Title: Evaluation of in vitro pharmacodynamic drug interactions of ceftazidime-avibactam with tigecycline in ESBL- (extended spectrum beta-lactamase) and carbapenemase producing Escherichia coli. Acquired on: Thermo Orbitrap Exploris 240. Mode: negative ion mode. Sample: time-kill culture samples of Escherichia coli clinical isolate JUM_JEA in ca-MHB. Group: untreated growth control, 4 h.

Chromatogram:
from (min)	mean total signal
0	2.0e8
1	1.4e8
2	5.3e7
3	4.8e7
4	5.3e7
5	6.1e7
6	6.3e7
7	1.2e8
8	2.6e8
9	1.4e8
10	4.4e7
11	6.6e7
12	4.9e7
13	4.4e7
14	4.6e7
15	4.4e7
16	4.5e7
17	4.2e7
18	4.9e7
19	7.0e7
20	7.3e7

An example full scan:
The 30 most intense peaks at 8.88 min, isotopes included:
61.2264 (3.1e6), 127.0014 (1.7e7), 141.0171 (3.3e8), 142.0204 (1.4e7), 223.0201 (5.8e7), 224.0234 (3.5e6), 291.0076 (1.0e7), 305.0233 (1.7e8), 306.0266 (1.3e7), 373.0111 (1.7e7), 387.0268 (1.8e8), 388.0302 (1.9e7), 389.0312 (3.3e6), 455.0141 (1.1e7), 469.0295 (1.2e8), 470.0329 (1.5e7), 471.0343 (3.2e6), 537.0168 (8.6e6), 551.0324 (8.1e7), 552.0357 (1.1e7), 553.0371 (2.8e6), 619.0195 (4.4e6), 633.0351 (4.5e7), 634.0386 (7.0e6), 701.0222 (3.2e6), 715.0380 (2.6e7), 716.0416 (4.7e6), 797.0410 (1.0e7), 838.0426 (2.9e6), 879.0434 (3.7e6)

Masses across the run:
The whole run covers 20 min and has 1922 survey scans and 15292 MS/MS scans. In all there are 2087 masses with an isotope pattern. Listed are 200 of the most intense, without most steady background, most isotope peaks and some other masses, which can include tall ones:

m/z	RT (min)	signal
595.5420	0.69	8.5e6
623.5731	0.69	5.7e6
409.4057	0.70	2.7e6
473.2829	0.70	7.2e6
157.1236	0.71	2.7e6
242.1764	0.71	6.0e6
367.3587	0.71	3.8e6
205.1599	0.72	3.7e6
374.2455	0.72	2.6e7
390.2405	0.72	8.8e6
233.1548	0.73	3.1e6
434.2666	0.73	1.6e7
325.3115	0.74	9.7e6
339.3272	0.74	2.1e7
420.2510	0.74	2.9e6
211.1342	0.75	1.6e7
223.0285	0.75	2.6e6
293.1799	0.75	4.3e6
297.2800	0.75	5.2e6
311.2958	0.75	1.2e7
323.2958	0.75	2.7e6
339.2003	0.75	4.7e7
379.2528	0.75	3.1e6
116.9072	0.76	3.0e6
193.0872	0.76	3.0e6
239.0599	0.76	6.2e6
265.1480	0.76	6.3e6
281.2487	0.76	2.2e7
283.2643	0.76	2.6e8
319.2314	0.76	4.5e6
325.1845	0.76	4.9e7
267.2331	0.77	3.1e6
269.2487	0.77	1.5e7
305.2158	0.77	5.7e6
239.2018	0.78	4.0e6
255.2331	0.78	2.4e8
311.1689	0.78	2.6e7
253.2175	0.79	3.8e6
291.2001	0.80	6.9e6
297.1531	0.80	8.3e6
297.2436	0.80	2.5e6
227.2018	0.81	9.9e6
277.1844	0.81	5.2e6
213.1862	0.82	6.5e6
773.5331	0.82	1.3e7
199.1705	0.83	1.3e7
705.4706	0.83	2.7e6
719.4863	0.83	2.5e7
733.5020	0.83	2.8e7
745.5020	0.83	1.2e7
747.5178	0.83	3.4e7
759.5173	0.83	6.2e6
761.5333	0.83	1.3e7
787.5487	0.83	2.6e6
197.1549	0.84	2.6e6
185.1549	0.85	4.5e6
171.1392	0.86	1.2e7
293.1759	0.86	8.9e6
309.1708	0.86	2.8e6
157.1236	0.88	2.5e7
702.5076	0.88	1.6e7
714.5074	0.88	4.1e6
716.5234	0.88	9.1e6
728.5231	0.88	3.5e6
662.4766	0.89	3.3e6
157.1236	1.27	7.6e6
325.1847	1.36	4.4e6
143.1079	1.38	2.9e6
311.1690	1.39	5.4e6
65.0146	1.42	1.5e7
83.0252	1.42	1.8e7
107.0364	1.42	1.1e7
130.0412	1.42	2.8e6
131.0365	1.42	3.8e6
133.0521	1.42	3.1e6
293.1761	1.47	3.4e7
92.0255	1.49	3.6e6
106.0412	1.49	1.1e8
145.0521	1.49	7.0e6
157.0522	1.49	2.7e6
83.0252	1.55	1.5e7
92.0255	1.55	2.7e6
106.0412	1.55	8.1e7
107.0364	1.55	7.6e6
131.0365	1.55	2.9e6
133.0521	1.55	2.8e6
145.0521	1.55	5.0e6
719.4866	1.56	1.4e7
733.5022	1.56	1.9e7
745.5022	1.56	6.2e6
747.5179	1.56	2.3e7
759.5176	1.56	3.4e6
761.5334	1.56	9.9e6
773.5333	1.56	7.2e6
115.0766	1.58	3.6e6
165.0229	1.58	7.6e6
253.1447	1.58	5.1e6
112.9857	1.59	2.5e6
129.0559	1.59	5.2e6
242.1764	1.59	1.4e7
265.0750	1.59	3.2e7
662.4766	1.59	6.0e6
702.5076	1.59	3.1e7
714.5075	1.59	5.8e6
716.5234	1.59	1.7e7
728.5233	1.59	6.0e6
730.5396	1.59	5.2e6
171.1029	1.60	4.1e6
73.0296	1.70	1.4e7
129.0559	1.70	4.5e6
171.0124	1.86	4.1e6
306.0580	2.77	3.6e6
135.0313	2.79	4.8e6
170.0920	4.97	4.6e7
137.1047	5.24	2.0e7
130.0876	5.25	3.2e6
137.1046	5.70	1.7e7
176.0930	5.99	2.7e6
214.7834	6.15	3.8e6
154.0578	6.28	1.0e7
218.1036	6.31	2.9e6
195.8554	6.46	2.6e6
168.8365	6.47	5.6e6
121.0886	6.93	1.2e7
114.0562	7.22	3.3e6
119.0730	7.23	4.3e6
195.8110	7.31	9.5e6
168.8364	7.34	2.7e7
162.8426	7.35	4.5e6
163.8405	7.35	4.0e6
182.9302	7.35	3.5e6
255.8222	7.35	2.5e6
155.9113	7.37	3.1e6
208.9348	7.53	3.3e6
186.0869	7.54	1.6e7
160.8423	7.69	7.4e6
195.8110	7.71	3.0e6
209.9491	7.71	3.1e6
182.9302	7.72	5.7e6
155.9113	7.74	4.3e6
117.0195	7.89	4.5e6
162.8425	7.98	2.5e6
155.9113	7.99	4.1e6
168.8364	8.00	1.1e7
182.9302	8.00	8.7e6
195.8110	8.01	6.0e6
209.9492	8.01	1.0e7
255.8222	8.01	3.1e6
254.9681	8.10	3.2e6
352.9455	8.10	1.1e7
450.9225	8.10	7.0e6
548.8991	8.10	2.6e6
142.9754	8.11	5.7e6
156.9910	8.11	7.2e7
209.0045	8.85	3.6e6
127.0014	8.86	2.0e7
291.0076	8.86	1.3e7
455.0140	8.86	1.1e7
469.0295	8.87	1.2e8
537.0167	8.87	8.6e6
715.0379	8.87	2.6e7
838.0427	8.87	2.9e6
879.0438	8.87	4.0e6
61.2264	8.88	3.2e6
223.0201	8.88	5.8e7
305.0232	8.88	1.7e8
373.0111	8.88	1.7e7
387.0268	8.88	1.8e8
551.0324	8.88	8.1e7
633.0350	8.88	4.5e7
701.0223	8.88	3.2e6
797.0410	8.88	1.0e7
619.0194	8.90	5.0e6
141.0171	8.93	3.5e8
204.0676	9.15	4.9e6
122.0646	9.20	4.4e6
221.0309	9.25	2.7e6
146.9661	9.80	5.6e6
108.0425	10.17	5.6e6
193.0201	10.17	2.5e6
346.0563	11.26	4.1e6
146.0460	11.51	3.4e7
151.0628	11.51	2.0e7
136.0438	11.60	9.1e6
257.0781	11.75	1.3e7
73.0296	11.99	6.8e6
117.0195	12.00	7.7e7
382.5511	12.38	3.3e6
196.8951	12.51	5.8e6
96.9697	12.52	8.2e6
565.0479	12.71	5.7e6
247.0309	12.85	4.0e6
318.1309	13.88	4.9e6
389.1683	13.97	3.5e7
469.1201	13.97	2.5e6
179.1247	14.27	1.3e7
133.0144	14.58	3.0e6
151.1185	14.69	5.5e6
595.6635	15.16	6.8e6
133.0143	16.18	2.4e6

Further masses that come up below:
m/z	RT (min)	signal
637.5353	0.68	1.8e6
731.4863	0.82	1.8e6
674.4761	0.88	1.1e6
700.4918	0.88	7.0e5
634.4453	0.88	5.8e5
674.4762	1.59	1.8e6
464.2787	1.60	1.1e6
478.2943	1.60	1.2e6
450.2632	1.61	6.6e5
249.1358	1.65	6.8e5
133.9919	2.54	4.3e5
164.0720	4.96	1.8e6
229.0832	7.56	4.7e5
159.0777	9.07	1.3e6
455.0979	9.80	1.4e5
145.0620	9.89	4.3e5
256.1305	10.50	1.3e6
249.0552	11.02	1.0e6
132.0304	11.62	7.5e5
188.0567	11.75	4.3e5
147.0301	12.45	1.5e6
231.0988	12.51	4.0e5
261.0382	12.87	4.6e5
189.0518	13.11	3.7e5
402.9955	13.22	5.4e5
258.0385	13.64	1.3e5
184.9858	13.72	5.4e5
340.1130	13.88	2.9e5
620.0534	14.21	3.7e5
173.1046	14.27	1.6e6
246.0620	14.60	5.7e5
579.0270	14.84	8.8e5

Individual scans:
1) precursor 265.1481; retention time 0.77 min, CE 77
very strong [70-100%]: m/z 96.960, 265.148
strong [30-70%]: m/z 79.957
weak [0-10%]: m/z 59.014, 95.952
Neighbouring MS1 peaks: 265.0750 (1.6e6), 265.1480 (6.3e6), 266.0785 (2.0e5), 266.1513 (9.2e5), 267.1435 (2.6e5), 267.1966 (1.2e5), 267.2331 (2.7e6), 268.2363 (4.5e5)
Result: [M-H]- of C12H26O4S: Dodecyl sulfate, CCCCCCCCCCCCOS(=O)(=O)O, or an isomer much like it. Class: Organic sulfuric acids and derivatives.
Peak formulas, by exact mass:
- 265.148 C12H25O4S- precursor
- 96.960 HO4S-
- 59.014 C2H3O2-

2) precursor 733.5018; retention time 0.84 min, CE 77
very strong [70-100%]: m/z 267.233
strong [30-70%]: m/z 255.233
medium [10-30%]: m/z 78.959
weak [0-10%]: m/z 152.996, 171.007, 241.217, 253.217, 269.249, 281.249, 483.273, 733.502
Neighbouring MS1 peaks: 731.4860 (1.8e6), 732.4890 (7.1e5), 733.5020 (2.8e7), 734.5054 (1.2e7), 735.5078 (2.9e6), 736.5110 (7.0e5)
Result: PG 16:0_17:1, C39H75O10P, [M-H]-; phosphatidylglycerol (or its isomer BMP) by its class-specific fragments. Double-bond positions are not determined.
Peak formulas, by exact mass:
- 733.502 C39H74O10P- precursor
- 281.249 C18H33O2-
- 267.233 C17H31O2-
- 255.233 C16H31O2-
- 253.217 C16H29O2-
- 152.996 C3H6O5P-
- 78.959 O3P-

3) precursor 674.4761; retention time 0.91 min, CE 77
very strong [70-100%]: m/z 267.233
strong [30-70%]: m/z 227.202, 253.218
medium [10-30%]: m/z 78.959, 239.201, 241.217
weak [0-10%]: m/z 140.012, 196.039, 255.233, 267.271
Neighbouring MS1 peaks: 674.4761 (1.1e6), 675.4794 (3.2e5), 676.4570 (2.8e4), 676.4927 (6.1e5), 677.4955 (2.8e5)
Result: Lipid: PE 31:1 (C36H70NO8P, [M-H]-).
Peak formulas, by exact mass:
- 267.233 C17H31O2-
- 253.218 C16H29O2-
- 241.217 C15H29O2-
- 239.201 C15H27O2-
- 227.202 C14H27O2-
- 140.012 C2H7NO4P-
- 78.959 O3P-

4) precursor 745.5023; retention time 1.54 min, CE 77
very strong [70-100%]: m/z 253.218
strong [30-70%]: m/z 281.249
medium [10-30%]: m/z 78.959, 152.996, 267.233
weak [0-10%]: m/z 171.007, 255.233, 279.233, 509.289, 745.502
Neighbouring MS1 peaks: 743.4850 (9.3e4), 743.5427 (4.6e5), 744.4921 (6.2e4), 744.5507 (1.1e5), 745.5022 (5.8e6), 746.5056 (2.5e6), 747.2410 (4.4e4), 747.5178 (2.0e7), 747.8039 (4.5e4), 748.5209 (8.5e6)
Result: Level 3: PG 34:2 | C40H75O10P | [M-H]-.
Peak formulas, by exact mass:
- 745.502 C40H74O10P- precursor
- 281.249 C18H33O2-
- 279.233 C18H31O2-
- 267.233 C17H31O2-
- 253.218 C16H29O2-
- 171.007 C3H8O6P-
- 152.996 C3H6O5P-
- 78.959 O3P-

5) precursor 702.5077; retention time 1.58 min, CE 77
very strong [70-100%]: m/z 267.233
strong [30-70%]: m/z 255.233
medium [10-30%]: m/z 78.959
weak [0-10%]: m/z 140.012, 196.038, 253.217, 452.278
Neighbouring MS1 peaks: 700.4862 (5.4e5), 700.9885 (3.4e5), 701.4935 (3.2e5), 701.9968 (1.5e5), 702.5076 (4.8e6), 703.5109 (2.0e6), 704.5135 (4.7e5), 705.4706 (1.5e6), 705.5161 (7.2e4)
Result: The fragments point to phosphatidylethanolamine: PE 16:0_17:1, C38H74NO8P, [M-H]-.
Peak formulas, by exact mass:
- 267.233 C17H31O2-
- 255.233 C16H31O2-
- 140.012 C2H7NO4P-
- 78.959 O3P-

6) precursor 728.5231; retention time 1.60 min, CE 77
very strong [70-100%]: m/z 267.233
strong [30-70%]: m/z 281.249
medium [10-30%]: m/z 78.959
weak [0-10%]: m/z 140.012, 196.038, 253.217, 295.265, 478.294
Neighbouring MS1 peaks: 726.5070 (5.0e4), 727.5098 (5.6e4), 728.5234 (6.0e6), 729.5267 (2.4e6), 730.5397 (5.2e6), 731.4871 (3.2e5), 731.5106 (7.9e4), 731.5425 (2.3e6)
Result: The fragments point to phosphatidylethanolamine: PE 17:1_18:1, C40H76NO8P, [M-H]-.
Peak formulas, by exact mass:
- 281.249 C18H33O2-
- 267.233 C17H31O2-
- 253.217 C16H29O2-
- 140.012 C2H7NO4P-
- 78.959 O3P-

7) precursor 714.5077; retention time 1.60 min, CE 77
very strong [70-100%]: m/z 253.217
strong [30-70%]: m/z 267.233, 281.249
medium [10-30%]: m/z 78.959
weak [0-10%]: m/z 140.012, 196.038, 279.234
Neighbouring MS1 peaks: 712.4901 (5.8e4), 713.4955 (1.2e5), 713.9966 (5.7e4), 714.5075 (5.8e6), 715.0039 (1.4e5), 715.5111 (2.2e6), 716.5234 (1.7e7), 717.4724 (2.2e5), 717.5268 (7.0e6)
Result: Fragments are those of a phosphatidylethanolamine. Mass fits PE 34:2, C39H74NO8P, as [M-H]-.
Peak formulas, by exact mass:
- 281.249 C18H33O2-
- 267.233 C17H31O2-
- 253.217 C16H29O2-
- 196.038 C5H11NO5P-
- 140.012 C2H7NO4P-
- 78.959 O3P-

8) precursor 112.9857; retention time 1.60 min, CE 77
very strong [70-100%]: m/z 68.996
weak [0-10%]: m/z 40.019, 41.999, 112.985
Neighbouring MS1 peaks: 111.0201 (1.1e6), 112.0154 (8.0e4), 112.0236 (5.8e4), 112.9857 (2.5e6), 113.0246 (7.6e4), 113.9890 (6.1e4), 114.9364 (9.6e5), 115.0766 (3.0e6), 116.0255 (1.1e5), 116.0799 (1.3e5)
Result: [M-H]- of C2HF3O2; a weak lead is Trifluoroacetic acid, O=C(O)C(F)(F)F or something close to it. Class: Carboxylic acids and derivatives.
Peak formulas, by exact mass:
- 112.985 C2F3O2- precursor
- 68.996 CF3- (CO2 lost)
Chance of each structure for C2HF3O2 [M-H]-:
- Trifluoroacetic acid, O=C(O)C(F)(F)F, p=0.49
- not listed, p=0.51

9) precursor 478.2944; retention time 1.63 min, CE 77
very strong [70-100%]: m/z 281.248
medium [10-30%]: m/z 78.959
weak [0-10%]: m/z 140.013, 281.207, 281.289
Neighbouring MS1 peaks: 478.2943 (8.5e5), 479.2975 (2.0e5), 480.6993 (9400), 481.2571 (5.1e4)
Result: Level 3: LPE 18:1 | C23H46NO7P | [M-H]-.
Peak formulas, by exact mass:
- 281.248 C18H33O2-
- 78.959 O3P-

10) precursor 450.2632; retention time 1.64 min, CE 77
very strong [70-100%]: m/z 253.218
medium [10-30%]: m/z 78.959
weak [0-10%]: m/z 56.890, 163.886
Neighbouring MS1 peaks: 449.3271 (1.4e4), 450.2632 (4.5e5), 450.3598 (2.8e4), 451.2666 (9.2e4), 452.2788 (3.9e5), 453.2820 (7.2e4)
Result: Likely the lipid LPE 16:1 (C21H42NO7P, [M-H]-).
Peak formulas, by exact mass:
- 253.218 C16H29O2-
- 78.959 O3P-

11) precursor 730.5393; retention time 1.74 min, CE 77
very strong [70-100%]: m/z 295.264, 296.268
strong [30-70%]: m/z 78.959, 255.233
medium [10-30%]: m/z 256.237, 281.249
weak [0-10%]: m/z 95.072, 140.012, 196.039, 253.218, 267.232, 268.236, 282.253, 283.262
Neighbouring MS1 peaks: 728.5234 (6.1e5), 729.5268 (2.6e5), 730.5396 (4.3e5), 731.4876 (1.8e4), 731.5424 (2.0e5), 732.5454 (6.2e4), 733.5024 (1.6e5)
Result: PE 16:0_19:1, C40H78NO8P, [M-H]-; phosphatidylethanolamine by its class-specific fragments. Chain lengths come from the fragments; sn-positions and double-bond positions are open.
Peak formulas, by exact mass:
- 295.264 C19H35O2-
- 281.249 C18H33O2-
- 267.232 C17H31O2-
- 255.233 C16H31O2-
- 253.218 C16H29O2-
- 196.039 C5H11NO5P-
- 140.012 C2H7NO4P-
- 78.959 O3P-

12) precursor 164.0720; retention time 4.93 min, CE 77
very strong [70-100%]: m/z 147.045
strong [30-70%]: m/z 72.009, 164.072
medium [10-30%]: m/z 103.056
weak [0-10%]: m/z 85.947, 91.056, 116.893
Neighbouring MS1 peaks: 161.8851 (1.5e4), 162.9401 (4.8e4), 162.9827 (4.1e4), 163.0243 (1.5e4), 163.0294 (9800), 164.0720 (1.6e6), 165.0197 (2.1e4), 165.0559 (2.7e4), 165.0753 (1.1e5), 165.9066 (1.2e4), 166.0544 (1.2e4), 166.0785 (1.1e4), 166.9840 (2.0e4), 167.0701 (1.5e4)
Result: C9H11NO2, seen as [M-H]-; assigned to Phenylalanine, NC(Cc1ccccc1)C(=O)O. Class: Carboxylic acids and derivatives.
Peak formulas, by exact mass:
- 164.072 C9H10NO2- precursor
- 147.045 C9H7O2- (NH3 lost)
- 103.056 C8H7- (CH3NO2 lost)
- 91.056 C7H7- (C2H3NO2 lost)
- 72.009 C2H2NO2- (C7H8 lost)
Chance of each structure for C9H11NO2 [M-H]-:
- Phenylalanine, NC(Cc1ccccc1)C(=O)O, p=0.97
- not listed, p=0.03

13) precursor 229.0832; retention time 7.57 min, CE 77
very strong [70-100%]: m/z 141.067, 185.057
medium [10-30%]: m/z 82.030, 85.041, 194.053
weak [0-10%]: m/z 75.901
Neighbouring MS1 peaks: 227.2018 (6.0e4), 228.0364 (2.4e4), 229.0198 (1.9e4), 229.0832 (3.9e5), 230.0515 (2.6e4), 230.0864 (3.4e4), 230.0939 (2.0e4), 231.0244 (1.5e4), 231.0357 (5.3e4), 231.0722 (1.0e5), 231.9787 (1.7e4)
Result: [M-H]- of C9H14N2O5; probably CC(O)C(NC(=O)C1CCC(=O)N1)C(=O)O or a near isomer. Class: Carboxylic acids and derivatives.
Peak formulas, by exact mass:
- 185.057 C7H9N2O4- (C2H4O lost)
- 141.067 C6H9N2O2- (C3H4O3 lost)
- 85.041 C3H5N2O-
- 82.030 C4H4NO-

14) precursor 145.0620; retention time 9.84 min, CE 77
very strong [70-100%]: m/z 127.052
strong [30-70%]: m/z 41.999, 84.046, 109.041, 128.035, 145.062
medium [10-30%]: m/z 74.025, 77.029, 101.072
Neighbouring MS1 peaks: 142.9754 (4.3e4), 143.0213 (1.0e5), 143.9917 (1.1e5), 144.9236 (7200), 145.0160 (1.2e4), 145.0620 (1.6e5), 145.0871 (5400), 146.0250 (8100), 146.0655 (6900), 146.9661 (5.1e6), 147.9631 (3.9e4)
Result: [M-H]-, C5H10N2O3, N=C(O)CCC(N)C(=O)O, Glutamine [level 2] The isomer Ala-gly (CC(N)C(O)=NCC(=O)O) fits about as well. Compound class: Organic acids and derivatives / Carboxylic acids and derivatives.
Peak formulas, by exact mass:
- 145.062 C5H9N2O3- precursor
- 128.035 C5H6NO3- (NH3 lost)
- 127.052 C5H7N2O2- (H2O lost)
- 109.041 C5H5N2O- (2 H2O lost)
- 101.072 C4H9N2O- (CO2 lost)
- 84.046 C4H6NO- (CH3NO2 lost)
- 74.025 C2H4NO2- (C3H5NO lost)

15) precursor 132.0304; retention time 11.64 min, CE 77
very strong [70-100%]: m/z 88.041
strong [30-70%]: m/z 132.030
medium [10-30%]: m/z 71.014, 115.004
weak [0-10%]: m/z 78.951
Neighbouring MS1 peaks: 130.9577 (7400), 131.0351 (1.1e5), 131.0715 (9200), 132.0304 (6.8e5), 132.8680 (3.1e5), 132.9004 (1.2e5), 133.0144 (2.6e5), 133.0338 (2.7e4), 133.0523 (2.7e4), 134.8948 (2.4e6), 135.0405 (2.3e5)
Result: C4H7NO4, seen as [M-H]-; assigned to Aspartic acid, NC(CC(=O)O)C(=O)O. Class: Carboxylic acids and derivatives.
Peak formulas, by exact mass:
- 132.030 C4H6NO4- precursor
- 115.004 C4H3O4- (NH3 lost)
- 88.041 C3H6NO2- (CO2 lost)
- 71.014 C3H3O2- (CH3NO2 lost)
Chance of each structure for C4H7NO4 [M-H]-:
- Aspartic acid, NC(CC(=O)O)C(=O)O, p=0.97
- not listed, p=0.03

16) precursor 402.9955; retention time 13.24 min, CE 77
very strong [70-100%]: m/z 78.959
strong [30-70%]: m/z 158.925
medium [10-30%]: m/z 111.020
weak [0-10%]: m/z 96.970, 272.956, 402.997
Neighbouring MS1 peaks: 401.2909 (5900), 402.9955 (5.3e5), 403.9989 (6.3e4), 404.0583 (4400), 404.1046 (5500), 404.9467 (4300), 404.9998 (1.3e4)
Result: Neutral formula C9H14N2O12P2 ([M-H]-); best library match Uridine 5'-diphosphate, SMILES O=c1[nH]c(=O)ccn1C1OC(COP(=O)(O)OP(=O)(O)O)C(O)C1O. Compound class: Nucleosides, nucleotides, and analogues > Pyrimidine nucleotides.
Peak formulas, by exact mass:
- 402.997 C9H13N2O12P2- precursor
- 111.020 C4H3N2O2-
- 96.970 H2O4P- dihydrogen phosphate
- 78.959 O3P- metaphosphate

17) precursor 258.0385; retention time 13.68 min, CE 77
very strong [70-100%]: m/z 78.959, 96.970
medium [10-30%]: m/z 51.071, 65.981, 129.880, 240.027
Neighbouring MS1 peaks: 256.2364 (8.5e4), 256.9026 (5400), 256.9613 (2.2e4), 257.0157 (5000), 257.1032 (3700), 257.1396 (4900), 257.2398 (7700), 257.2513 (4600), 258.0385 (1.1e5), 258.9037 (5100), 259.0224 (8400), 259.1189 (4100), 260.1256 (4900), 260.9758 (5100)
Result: [M-H]- of C6H14NO8P; best candidate, uncertain: Glucosamine-1P, NC1C(OP(=O)(O)O)OC(CO)C(O)C1O.
Peak formulas, by exact mass:
- 96.970 H2O4P-
- 78.959 O3P-
Chance of each structure for C6H14NO8P [M-H]-:
- Glucosamine-1P, NC1C(OP(=O)(O)O)OC(CO)C(O)C1O, p=0.53
- Glucosamine 6-phosphate, NC1C(O)OC(COP(=O)(O)O)C(O)C1O, p=0.23
- glycero-3-phosphoserine, NC(COP(=O)(O)OCC(O)CO)C(=O)O, p=0.04
- 3-amino-3-deoxy-6-O-phosphono-glucopyranose, NC1C(O)C(O)OC(COP(=O)(O)O)C1O, p=0.04
- not listed, p=0.16

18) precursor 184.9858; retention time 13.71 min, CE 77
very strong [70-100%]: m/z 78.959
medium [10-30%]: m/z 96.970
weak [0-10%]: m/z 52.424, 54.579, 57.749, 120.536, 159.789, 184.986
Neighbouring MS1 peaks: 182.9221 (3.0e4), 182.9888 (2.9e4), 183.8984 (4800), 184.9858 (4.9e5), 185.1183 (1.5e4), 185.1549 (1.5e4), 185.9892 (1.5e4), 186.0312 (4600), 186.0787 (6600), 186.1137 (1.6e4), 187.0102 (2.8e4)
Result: [M-H]- of C3H7O7P; best candidate, uncertain: 3-phosphoglyceric acid, O=C(O)C(O)COP(=O)(O)O.
Peak formulas, by exact mass:
- 184.986 C3H6O7P- precursor
- 96.970 H2O4P- (C3H4O3 lost)
- 78.959 O3P-
Chance of each structure for C3H7O7P [M-H]-:
- 3-phosphoglyceric acid, O=C(O)C(O)COP(=O)(O)O, p=0.59
- 2-phosphoglyceric acid, O=C(O)C(CO)OP(=O)(O)O, p=0.22
- phosphono 2,3-dihydroxypropanoate, O=C(OP(=O)(O)O)C(O)CO, p=0.03
- not listed, p=0.16

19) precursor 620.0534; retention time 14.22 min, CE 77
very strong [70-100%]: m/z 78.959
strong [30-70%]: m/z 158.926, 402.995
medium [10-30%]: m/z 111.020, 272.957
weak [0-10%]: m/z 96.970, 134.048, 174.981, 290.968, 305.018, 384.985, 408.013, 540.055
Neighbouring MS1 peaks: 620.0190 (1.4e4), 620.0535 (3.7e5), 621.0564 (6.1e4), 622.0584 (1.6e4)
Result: [M-H]- of C17H25N3O18P2; best candidate, uncertain: CC(=O)NC1C(OP(=O)(O)OP(=O)(O)OCC2OC(n3ccc(=O)[nH]c3=O)C(O)C2O)OC(C(=O)O)C(O)C1O.
Peak formulas, by exact mass:
- 408.013 C16H11NO10P-
- 402.995 C9H13N2O12P2-
- 305.018 C9H10N2O8P-
- 272.957 C5H7O9P2-
- 111.020 C4H3N2O2-
- 96.970 H2O4P-
- 78.959 O3P-
Chance of each structure for C17H25N3O18P2 [M-H]-:
- CC(=O)NC1C(OP(=O)(O)OP(=O)(O)OCC2OC(n3ccc(=O)[nH]c3=O)C(O)C2O)OC(C(=O)O)C(O)C1O, p=0.69
- CC(=O)NC1C(O)OC(C(=O)OP(=O)(O)OP(=O)(O)OCC2OC(n3ccc(=O)[nH]c3=O)C(O)C2O)C(O)C1O, p=0.05
- CC(=O)NC1C(O)OC(C(=O)OC2C(COP(=O)(O)OP(=O)(O)O)OC(n3ccc(=O)[nH]c3=O)C2O)C(O)C1O, p=0.04
- not listed, p=0.22

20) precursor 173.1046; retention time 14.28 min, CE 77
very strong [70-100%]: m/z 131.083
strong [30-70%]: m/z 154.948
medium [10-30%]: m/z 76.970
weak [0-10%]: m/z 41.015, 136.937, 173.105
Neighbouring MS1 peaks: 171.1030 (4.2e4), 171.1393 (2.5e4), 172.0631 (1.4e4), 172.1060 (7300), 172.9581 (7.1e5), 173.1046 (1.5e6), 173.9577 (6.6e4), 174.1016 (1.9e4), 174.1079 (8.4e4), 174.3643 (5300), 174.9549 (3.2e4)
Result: [M-H]- of C6H14N4O2, probably Arginine, NC(N)=NCCCC(N)C(=O)O. Class: Carboxylic acids and derivatives.
Peak formulas, by exact mass:
- 173.105 C6H13N4O2- precursor
- 131.083 C5H11N2O2- (CH2N2 lost)
Chance of each structure for C6H14N4O2 [M-H]-:
- Arginine, NC(N)=NCCCC(N)C(=O)O, p=0.87
- not listed, p=0.13

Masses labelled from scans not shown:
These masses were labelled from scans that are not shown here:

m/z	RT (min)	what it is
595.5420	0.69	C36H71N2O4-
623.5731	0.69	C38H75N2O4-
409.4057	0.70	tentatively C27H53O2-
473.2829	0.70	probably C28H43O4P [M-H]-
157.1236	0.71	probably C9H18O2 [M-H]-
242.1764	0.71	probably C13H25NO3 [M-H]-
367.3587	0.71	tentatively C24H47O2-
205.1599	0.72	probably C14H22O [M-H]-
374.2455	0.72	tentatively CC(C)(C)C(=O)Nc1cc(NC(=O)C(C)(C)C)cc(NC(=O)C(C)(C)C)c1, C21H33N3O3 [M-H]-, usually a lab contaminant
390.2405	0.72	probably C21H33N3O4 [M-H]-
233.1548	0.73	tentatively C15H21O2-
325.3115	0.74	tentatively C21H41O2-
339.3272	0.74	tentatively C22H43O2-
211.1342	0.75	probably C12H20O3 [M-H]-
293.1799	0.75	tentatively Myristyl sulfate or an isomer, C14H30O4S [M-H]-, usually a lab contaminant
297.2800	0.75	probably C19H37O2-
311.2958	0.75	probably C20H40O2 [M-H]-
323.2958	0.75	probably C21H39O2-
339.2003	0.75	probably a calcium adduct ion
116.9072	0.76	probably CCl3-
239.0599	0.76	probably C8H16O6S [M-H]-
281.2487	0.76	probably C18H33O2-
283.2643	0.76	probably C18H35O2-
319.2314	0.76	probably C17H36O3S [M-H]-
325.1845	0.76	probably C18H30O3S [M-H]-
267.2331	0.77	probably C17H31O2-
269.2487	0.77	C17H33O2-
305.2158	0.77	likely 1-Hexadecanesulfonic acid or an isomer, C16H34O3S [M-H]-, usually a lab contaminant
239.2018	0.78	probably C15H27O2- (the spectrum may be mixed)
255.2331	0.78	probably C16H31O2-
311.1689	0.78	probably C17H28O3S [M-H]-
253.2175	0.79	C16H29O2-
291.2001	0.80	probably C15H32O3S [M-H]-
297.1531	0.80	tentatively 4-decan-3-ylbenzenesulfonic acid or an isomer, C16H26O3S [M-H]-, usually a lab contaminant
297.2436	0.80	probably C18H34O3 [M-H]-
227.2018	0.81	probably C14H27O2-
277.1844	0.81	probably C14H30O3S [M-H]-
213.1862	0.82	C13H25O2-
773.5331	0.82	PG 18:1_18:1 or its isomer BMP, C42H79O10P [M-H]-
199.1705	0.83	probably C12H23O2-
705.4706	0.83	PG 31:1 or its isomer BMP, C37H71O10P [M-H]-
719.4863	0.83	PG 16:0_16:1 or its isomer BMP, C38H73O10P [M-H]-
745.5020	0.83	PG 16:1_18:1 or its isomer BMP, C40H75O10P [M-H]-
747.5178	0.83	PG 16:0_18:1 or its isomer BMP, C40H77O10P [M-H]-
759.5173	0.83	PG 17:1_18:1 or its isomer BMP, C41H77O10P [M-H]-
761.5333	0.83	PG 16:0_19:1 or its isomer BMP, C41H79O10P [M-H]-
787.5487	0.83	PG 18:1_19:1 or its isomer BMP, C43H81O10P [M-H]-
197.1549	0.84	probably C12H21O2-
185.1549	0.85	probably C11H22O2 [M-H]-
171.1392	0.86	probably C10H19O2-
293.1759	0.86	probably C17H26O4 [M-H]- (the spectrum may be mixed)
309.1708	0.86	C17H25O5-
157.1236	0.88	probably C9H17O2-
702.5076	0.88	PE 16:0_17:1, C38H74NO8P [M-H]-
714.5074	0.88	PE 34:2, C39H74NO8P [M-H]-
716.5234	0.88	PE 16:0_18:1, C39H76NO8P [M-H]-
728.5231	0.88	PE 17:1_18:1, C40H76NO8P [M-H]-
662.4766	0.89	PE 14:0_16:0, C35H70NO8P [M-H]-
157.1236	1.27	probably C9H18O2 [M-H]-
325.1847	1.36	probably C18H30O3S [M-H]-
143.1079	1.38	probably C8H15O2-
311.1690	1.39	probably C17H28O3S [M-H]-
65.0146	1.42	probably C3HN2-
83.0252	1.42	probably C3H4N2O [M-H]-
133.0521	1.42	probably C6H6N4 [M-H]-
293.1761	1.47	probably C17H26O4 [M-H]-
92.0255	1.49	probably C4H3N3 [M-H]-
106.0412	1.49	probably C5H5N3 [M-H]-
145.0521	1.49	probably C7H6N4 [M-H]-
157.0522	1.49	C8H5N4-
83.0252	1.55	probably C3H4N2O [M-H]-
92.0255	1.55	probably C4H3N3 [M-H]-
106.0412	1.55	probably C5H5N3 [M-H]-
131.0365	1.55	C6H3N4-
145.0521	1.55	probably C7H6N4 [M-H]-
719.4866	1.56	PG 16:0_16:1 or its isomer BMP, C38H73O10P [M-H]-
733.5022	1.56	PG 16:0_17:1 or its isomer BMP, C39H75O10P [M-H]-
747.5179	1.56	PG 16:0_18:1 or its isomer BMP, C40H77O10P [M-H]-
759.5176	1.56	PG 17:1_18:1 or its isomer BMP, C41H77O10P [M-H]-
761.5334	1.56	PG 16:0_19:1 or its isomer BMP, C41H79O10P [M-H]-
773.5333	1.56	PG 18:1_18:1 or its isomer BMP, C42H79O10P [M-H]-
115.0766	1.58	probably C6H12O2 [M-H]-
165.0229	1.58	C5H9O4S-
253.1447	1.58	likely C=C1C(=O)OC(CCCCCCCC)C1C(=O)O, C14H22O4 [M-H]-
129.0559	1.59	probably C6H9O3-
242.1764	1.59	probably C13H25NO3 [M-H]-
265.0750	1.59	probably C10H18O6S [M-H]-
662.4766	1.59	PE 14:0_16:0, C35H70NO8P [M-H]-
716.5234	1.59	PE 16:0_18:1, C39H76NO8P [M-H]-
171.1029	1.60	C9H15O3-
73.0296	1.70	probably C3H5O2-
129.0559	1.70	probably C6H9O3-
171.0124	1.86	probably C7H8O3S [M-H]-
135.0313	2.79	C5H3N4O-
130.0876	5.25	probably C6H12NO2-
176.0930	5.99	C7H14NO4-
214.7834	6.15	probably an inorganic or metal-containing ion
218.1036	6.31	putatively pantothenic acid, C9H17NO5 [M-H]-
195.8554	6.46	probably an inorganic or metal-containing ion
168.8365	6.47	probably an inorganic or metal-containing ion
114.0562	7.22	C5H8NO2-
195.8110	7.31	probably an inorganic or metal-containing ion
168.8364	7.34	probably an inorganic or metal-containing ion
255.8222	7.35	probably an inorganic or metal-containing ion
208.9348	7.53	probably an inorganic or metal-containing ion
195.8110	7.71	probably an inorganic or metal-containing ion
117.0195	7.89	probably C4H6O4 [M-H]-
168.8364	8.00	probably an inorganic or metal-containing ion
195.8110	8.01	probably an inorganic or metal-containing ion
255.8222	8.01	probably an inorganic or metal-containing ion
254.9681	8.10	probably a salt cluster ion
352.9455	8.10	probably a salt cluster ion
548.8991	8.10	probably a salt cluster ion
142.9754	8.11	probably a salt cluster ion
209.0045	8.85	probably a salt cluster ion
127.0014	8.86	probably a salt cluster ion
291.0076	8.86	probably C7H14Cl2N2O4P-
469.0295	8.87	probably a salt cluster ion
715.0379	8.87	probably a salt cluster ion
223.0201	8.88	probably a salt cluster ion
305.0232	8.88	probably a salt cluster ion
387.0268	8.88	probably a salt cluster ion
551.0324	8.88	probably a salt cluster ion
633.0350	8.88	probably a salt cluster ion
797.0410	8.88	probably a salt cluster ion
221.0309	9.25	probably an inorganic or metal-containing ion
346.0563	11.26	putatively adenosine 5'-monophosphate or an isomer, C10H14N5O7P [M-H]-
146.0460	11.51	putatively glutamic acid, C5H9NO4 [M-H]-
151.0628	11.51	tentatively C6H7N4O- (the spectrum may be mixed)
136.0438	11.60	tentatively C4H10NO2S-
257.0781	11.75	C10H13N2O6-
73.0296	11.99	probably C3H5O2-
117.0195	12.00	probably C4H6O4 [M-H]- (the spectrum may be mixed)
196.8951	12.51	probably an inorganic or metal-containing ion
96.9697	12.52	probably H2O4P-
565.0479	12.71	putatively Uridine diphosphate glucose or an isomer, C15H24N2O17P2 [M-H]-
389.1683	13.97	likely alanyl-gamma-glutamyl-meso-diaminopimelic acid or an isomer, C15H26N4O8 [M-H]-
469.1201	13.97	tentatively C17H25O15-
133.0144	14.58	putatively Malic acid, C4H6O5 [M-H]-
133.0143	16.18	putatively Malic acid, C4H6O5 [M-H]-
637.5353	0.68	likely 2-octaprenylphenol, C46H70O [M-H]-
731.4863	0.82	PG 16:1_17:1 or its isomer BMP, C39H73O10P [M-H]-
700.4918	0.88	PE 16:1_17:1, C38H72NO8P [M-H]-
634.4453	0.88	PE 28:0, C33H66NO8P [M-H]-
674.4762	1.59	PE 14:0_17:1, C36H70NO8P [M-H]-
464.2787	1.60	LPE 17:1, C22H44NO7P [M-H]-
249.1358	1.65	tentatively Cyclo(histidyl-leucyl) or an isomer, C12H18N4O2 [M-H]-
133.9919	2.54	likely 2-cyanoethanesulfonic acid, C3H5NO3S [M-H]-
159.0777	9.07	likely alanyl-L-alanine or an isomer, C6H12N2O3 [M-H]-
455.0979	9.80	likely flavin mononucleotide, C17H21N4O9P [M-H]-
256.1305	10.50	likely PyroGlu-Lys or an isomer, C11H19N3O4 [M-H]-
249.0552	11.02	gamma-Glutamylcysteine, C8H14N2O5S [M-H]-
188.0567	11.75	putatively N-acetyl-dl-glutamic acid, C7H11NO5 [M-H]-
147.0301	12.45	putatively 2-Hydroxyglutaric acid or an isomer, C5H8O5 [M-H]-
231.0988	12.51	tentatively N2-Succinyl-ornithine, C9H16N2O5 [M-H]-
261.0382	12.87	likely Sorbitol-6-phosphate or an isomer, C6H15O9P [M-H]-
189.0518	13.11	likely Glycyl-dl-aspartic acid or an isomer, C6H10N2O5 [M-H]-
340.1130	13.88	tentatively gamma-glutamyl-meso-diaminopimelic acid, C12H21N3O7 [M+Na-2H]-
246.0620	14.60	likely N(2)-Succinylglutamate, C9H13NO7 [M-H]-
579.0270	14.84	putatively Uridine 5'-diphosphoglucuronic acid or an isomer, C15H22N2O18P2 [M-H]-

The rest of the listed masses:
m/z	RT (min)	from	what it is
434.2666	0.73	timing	probably [M+CH3COO]- of the molecule that gives 374.2455 (C21H33N3O3), usually a lab contaminant
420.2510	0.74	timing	probably [M+HCOO]- of the molecule that gives 374.2455 (C21H33N3O3), usually a lab contaminant
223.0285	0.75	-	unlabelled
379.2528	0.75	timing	probably [M+CH3COO]- of the molecule that gives 319.2314 (C17H36O3S)
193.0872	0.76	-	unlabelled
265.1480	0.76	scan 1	Dodecyl sulfate or an isomer, C12H26O4S [M-H]-, usually a lab contaminant
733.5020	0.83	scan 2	PG 16:0_17:1 or its isomer BMP, C39H75O10P [M-H]-
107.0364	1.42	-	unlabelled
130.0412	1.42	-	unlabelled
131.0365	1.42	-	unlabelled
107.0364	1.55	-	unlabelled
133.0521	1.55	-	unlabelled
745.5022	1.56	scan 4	PG 34:2 or its isomer BMP, C40H75O10P [M-H]-
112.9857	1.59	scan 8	tentatively Trifluoroacetic acid or an isomer, C2HF3O2 [M-H]-, usually a lab contaminant
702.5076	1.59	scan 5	PE 16:0_17:1, C38H74NO8P [M-H]-
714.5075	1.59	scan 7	PE 34:2, C39H74NO8P [M-H]-
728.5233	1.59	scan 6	PE 17:1_18:1, C40H76NO8P [M-H]-
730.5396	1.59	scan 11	PE 16:0_19:1, C40H78NO8P [M-H]-
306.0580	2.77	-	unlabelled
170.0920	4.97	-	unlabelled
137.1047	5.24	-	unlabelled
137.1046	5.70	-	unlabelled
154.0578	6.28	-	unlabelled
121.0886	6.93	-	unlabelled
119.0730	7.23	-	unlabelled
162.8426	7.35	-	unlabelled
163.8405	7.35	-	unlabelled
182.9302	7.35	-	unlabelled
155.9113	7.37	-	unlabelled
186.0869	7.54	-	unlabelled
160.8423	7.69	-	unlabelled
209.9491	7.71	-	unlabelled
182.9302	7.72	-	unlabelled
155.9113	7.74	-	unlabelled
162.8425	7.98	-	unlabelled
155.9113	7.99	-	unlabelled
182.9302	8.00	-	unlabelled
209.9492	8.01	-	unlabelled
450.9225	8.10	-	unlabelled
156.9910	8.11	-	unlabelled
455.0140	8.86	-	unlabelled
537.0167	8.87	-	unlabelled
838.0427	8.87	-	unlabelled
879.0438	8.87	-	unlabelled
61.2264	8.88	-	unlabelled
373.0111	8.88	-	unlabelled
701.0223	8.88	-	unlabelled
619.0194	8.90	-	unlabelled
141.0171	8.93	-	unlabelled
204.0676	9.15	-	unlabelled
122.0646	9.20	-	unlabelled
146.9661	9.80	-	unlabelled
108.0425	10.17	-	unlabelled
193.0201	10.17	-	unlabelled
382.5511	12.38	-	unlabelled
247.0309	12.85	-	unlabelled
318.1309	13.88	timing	probably [M-H]- of the molecule that gives 340.1130 (tentatively gamma-glutamyl-meso-diaminopimelic acid)
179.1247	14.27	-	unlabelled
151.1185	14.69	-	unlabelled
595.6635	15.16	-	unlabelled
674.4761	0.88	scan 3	PE 31:1, C36H70NO8P [M-H]-
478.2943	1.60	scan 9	LPE 18:1, C23H46NO7P [M-H]-
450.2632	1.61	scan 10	likely LPE 16:1, C21H42NO7P [M-H]-
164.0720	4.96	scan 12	Phenylalanine, C9H11NO2 [M-H]-
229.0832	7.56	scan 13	likely CC(O)C(NC(=O)C1CCC(=O)N1)C(=O)O or an isomer, C9H14N2O5 [M-H]-
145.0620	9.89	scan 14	putatively Glutamine or an isomer, C5H10N2O3 [M-H]-
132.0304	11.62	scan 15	Aspartic acid, C4H7NO4 [M-H]-
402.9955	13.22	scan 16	putatively Uridine 5'-diphosphate, C9H14N2O12P2 [M-H]-
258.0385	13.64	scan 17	tentatively Glucosamine-1P, C6H14NO8P [M-H]-
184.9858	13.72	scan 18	tentatively 3-phosphoglyceric acid, C3H7O7P [M-H]-
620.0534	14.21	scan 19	tentatively CC(=O)NC1C(OP(=O)(O)OP(=O)(O)OCC2OC(n3ccc(=O)[nH]c3=O)C(O)C2O)OC(C(=O)O)C(O)C1O, C17H25N3O18P2 [M-H]-
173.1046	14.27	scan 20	likely Arginine, C6H14N4O2 [M-H]-

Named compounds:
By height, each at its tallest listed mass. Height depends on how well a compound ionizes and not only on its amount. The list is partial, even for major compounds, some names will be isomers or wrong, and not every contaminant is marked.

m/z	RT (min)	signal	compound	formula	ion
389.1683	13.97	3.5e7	likely alanyl-gamma-glutamyl-meso-diaminopimelic acid or an isomer	C15H26N4O8	[M-H]-
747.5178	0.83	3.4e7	PG 16:0_18:1 or its isomer BMP	C40H77O10P	[M-H]-
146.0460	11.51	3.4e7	putatively glutamic acid	C5H9NO4	[M-H]-
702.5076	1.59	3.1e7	PE 16:0_17:1	C38H74NO8P	[M-H]-
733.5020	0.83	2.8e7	PG 16:0_17:1 or its isomer BMP	C39H75O10P	[M-H]-
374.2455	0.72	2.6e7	tentatively CC(C)(C)C(=O)Nc1cc(NC(=O)C(C)(C)C)cc(NC(=O)C(C)(C)C)c1, usually a lab contaminant	C21H33N3O3	[M-H]-
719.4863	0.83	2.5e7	PG 16:0_16:1 or its isomer BMP	C38H73O10P	[M-H]-
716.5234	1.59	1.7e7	PE 16:0_18:1	C39H76NO8P	[M-H]-
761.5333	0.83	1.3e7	PG 16:0_19:1 or its isomer BMP	C41H79O10P	[M-H]-
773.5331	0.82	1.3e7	PG 18:1_18:1 or its isomer BMP	C42H79O10P	[M-H]-
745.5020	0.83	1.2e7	PG 16:1_18:1 or its isomer BMP	C40H75O10P	[M-H]-
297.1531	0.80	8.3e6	tentatively 4-decan-3-ylbenzenesulfonic acid or an isomer, usually a lab contaminant	C16H26O3S	[M-H]-
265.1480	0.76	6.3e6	Dodecyl sulfate or an isomer, usually a lab contaminant	C12H26O4S	[M-H]-
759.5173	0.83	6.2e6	PG 17:1_18:1 or its isomer BMP	C41H77O10P	[M-H]-
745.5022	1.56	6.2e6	PG 34:2 or its isomer BMP	C40H75O10P	[M-H]-
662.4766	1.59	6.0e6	PE 14:0_16:0	C35H70NO8P	[M-H]-
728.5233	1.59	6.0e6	PE 17:1_18:1	C40H76NO8P	[M-H]-
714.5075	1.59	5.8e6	PE 34:2	C39H74NO8P	[M-H]-
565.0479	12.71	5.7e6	putatively Uridine diphosphate glucose or an isomer	C15H24N2O17P2	[M-H]-
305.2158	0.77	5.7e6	likely 1-Hexadecanesulfonic acid or an isomer, usually a lab contaminant	C16H34O3S	[M-H]-
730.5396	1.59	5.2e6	PE 16:0_19:1	C40H78NO8P	[M-H]-
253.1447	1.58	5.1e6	likely C=C1C(=O)OC(CCCCCCCC)C1C(=O)O	C14H22O4	[M-H]-
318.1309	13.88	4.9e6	tentatively gamma-glutamyl-meso-diaminopimelic acid	C12H21N3O7	probably [M-H]-
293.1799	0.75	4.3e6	tentatively Myristyl sulfate or an isomer, usually a lab contaminant	C14H30O4S	[M-H]-
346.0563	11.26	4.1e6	putatively adenosine 5'-monophosphate or an isomer	C10H14N5O7P	[M-H]-
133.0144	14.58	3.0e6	putatively Malic acid	C4H6O5	[M-H]-
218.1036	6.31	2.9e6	putatively pantothenic acid	C9H17NO5	[M-H]-
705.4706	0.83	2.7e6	PG 31:1 or its isomer BMP	C37H71O10P	[M-H]-
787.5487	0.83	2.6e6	PG 18:1_19:1 or its isomer BMP	C43H81O10P	[M-H]-
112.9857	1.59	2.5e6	tentatively Trifluoroacetic acid or an isomer, usually a lab contaminant	C2HF3O2	[M-H]-
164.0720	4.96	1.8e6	Phenylalanine	C9H11NO2	[M-H]-
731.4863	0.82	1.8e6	PG 16:1_17:1 or its isomer BMP	C39H73O10P	[M-H]-
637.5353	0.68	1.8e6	likely 2-octaprenylphenol	C46H70O	[M-H]-
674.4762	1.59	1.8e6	PE 14:0_17:1	C36H70NO8P	[M-H]-
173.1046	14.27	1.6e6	likely Arginine	C6H14N4O2	[M-H]-
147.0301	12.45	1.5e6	putatively 2-Hydroxyglutaric acid or an isomer	C5H8O5	[M-H]-
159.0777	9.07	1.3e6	likely alanyl-L-alanine or an isomer	C6H12N2O3	[M-H]-
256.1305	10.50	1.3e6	likely PyroGlu-Lys or an isomer	C11H19N3O4	[M-H]-
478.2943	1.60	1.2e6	LPE 18:1	C23H46NO7P	[M-H]-
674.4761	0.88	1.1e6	PE 31:1	C36H70NO8P	[M-H]-
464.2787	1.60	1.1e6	LPE 17:1	C22H44NO7P	[M-H]-
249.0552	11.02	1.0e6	gamma-Glutamylcysteine	C8H14N2O5S	[M-H]-
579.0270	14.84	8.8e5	putatively Uridine 5'-diphosphoglucuronic acid or an isomer	C15H22N2O18P2	[M-H]-
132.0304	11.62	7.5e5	Aspartic acid	C4H7NO4	[M-H]-
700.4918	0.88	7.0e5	PE 16:1_17:1	C38H72NO8P	[M-H]-
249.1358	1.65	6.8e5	tentatively Cyclo(histidyl-leucyl) or an isomer	C12H18N4O2	[M-H]-
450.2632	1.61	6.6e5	likely LPE 16:1	C21H42NO7P	[M-H]-
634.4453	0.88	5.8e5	PE 28:0	C33H66NO8P	[M-H]-
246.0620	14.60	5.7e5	likely N(2)-Succinylglutamate	C9H13NO7	[M-H]-
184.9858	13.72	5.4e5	tentatively 3-phosphoglyceric acid	C3H7O7P	[M-H]-
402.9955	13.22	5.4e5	putatively Uridine 5'-diphosphate	C9H14N2O12P2	[M-H]-
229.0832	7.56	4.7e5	likely CC(O)C(NC(=O)C1CCC(=O)N1)C(=O)O or an isomer	C9H14N2O5	[M-H]-
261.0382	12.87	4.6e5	likely Sorbitol-6-phosphate or an isomer	C6H15O9P	[M-H]-
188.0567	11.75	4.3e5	putatively N-acetyl-dl-glutamic acid	C7H11NO5	[M-H]-
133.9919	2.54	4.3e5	likely 2-cyanoethanesulfonic acid	C3H5NO3S	[M-H]-
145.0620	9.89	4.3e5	putatively Glutamine or an isomer	C5H10N2O3	[M-H]-
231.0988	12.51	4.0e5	tentatively N2-Succinyl-ornithine	C9H16N2O5	[M-H]-
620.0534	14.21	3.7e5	tentatively CC(=O)NC1C(OP(=O)(O)OP(=O)(O)OCC2OC(n3ccc(=O)[nH]c3=O)C(O)C2O)OC(C(=O)O)C(O)C1O	C17H25N3O18P2	[M-H]-
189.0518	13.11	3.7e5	likely Glycyl-dl-aspartic acid or an isomer	C6H10N2O5	[M-H]-
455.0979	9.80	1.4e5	likely flavin mononucleotide	C17H21N4O9P	[M-H]-
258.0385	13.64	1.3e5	tentatively Glucosamine-1P	C6H14NO8P	[M-H]-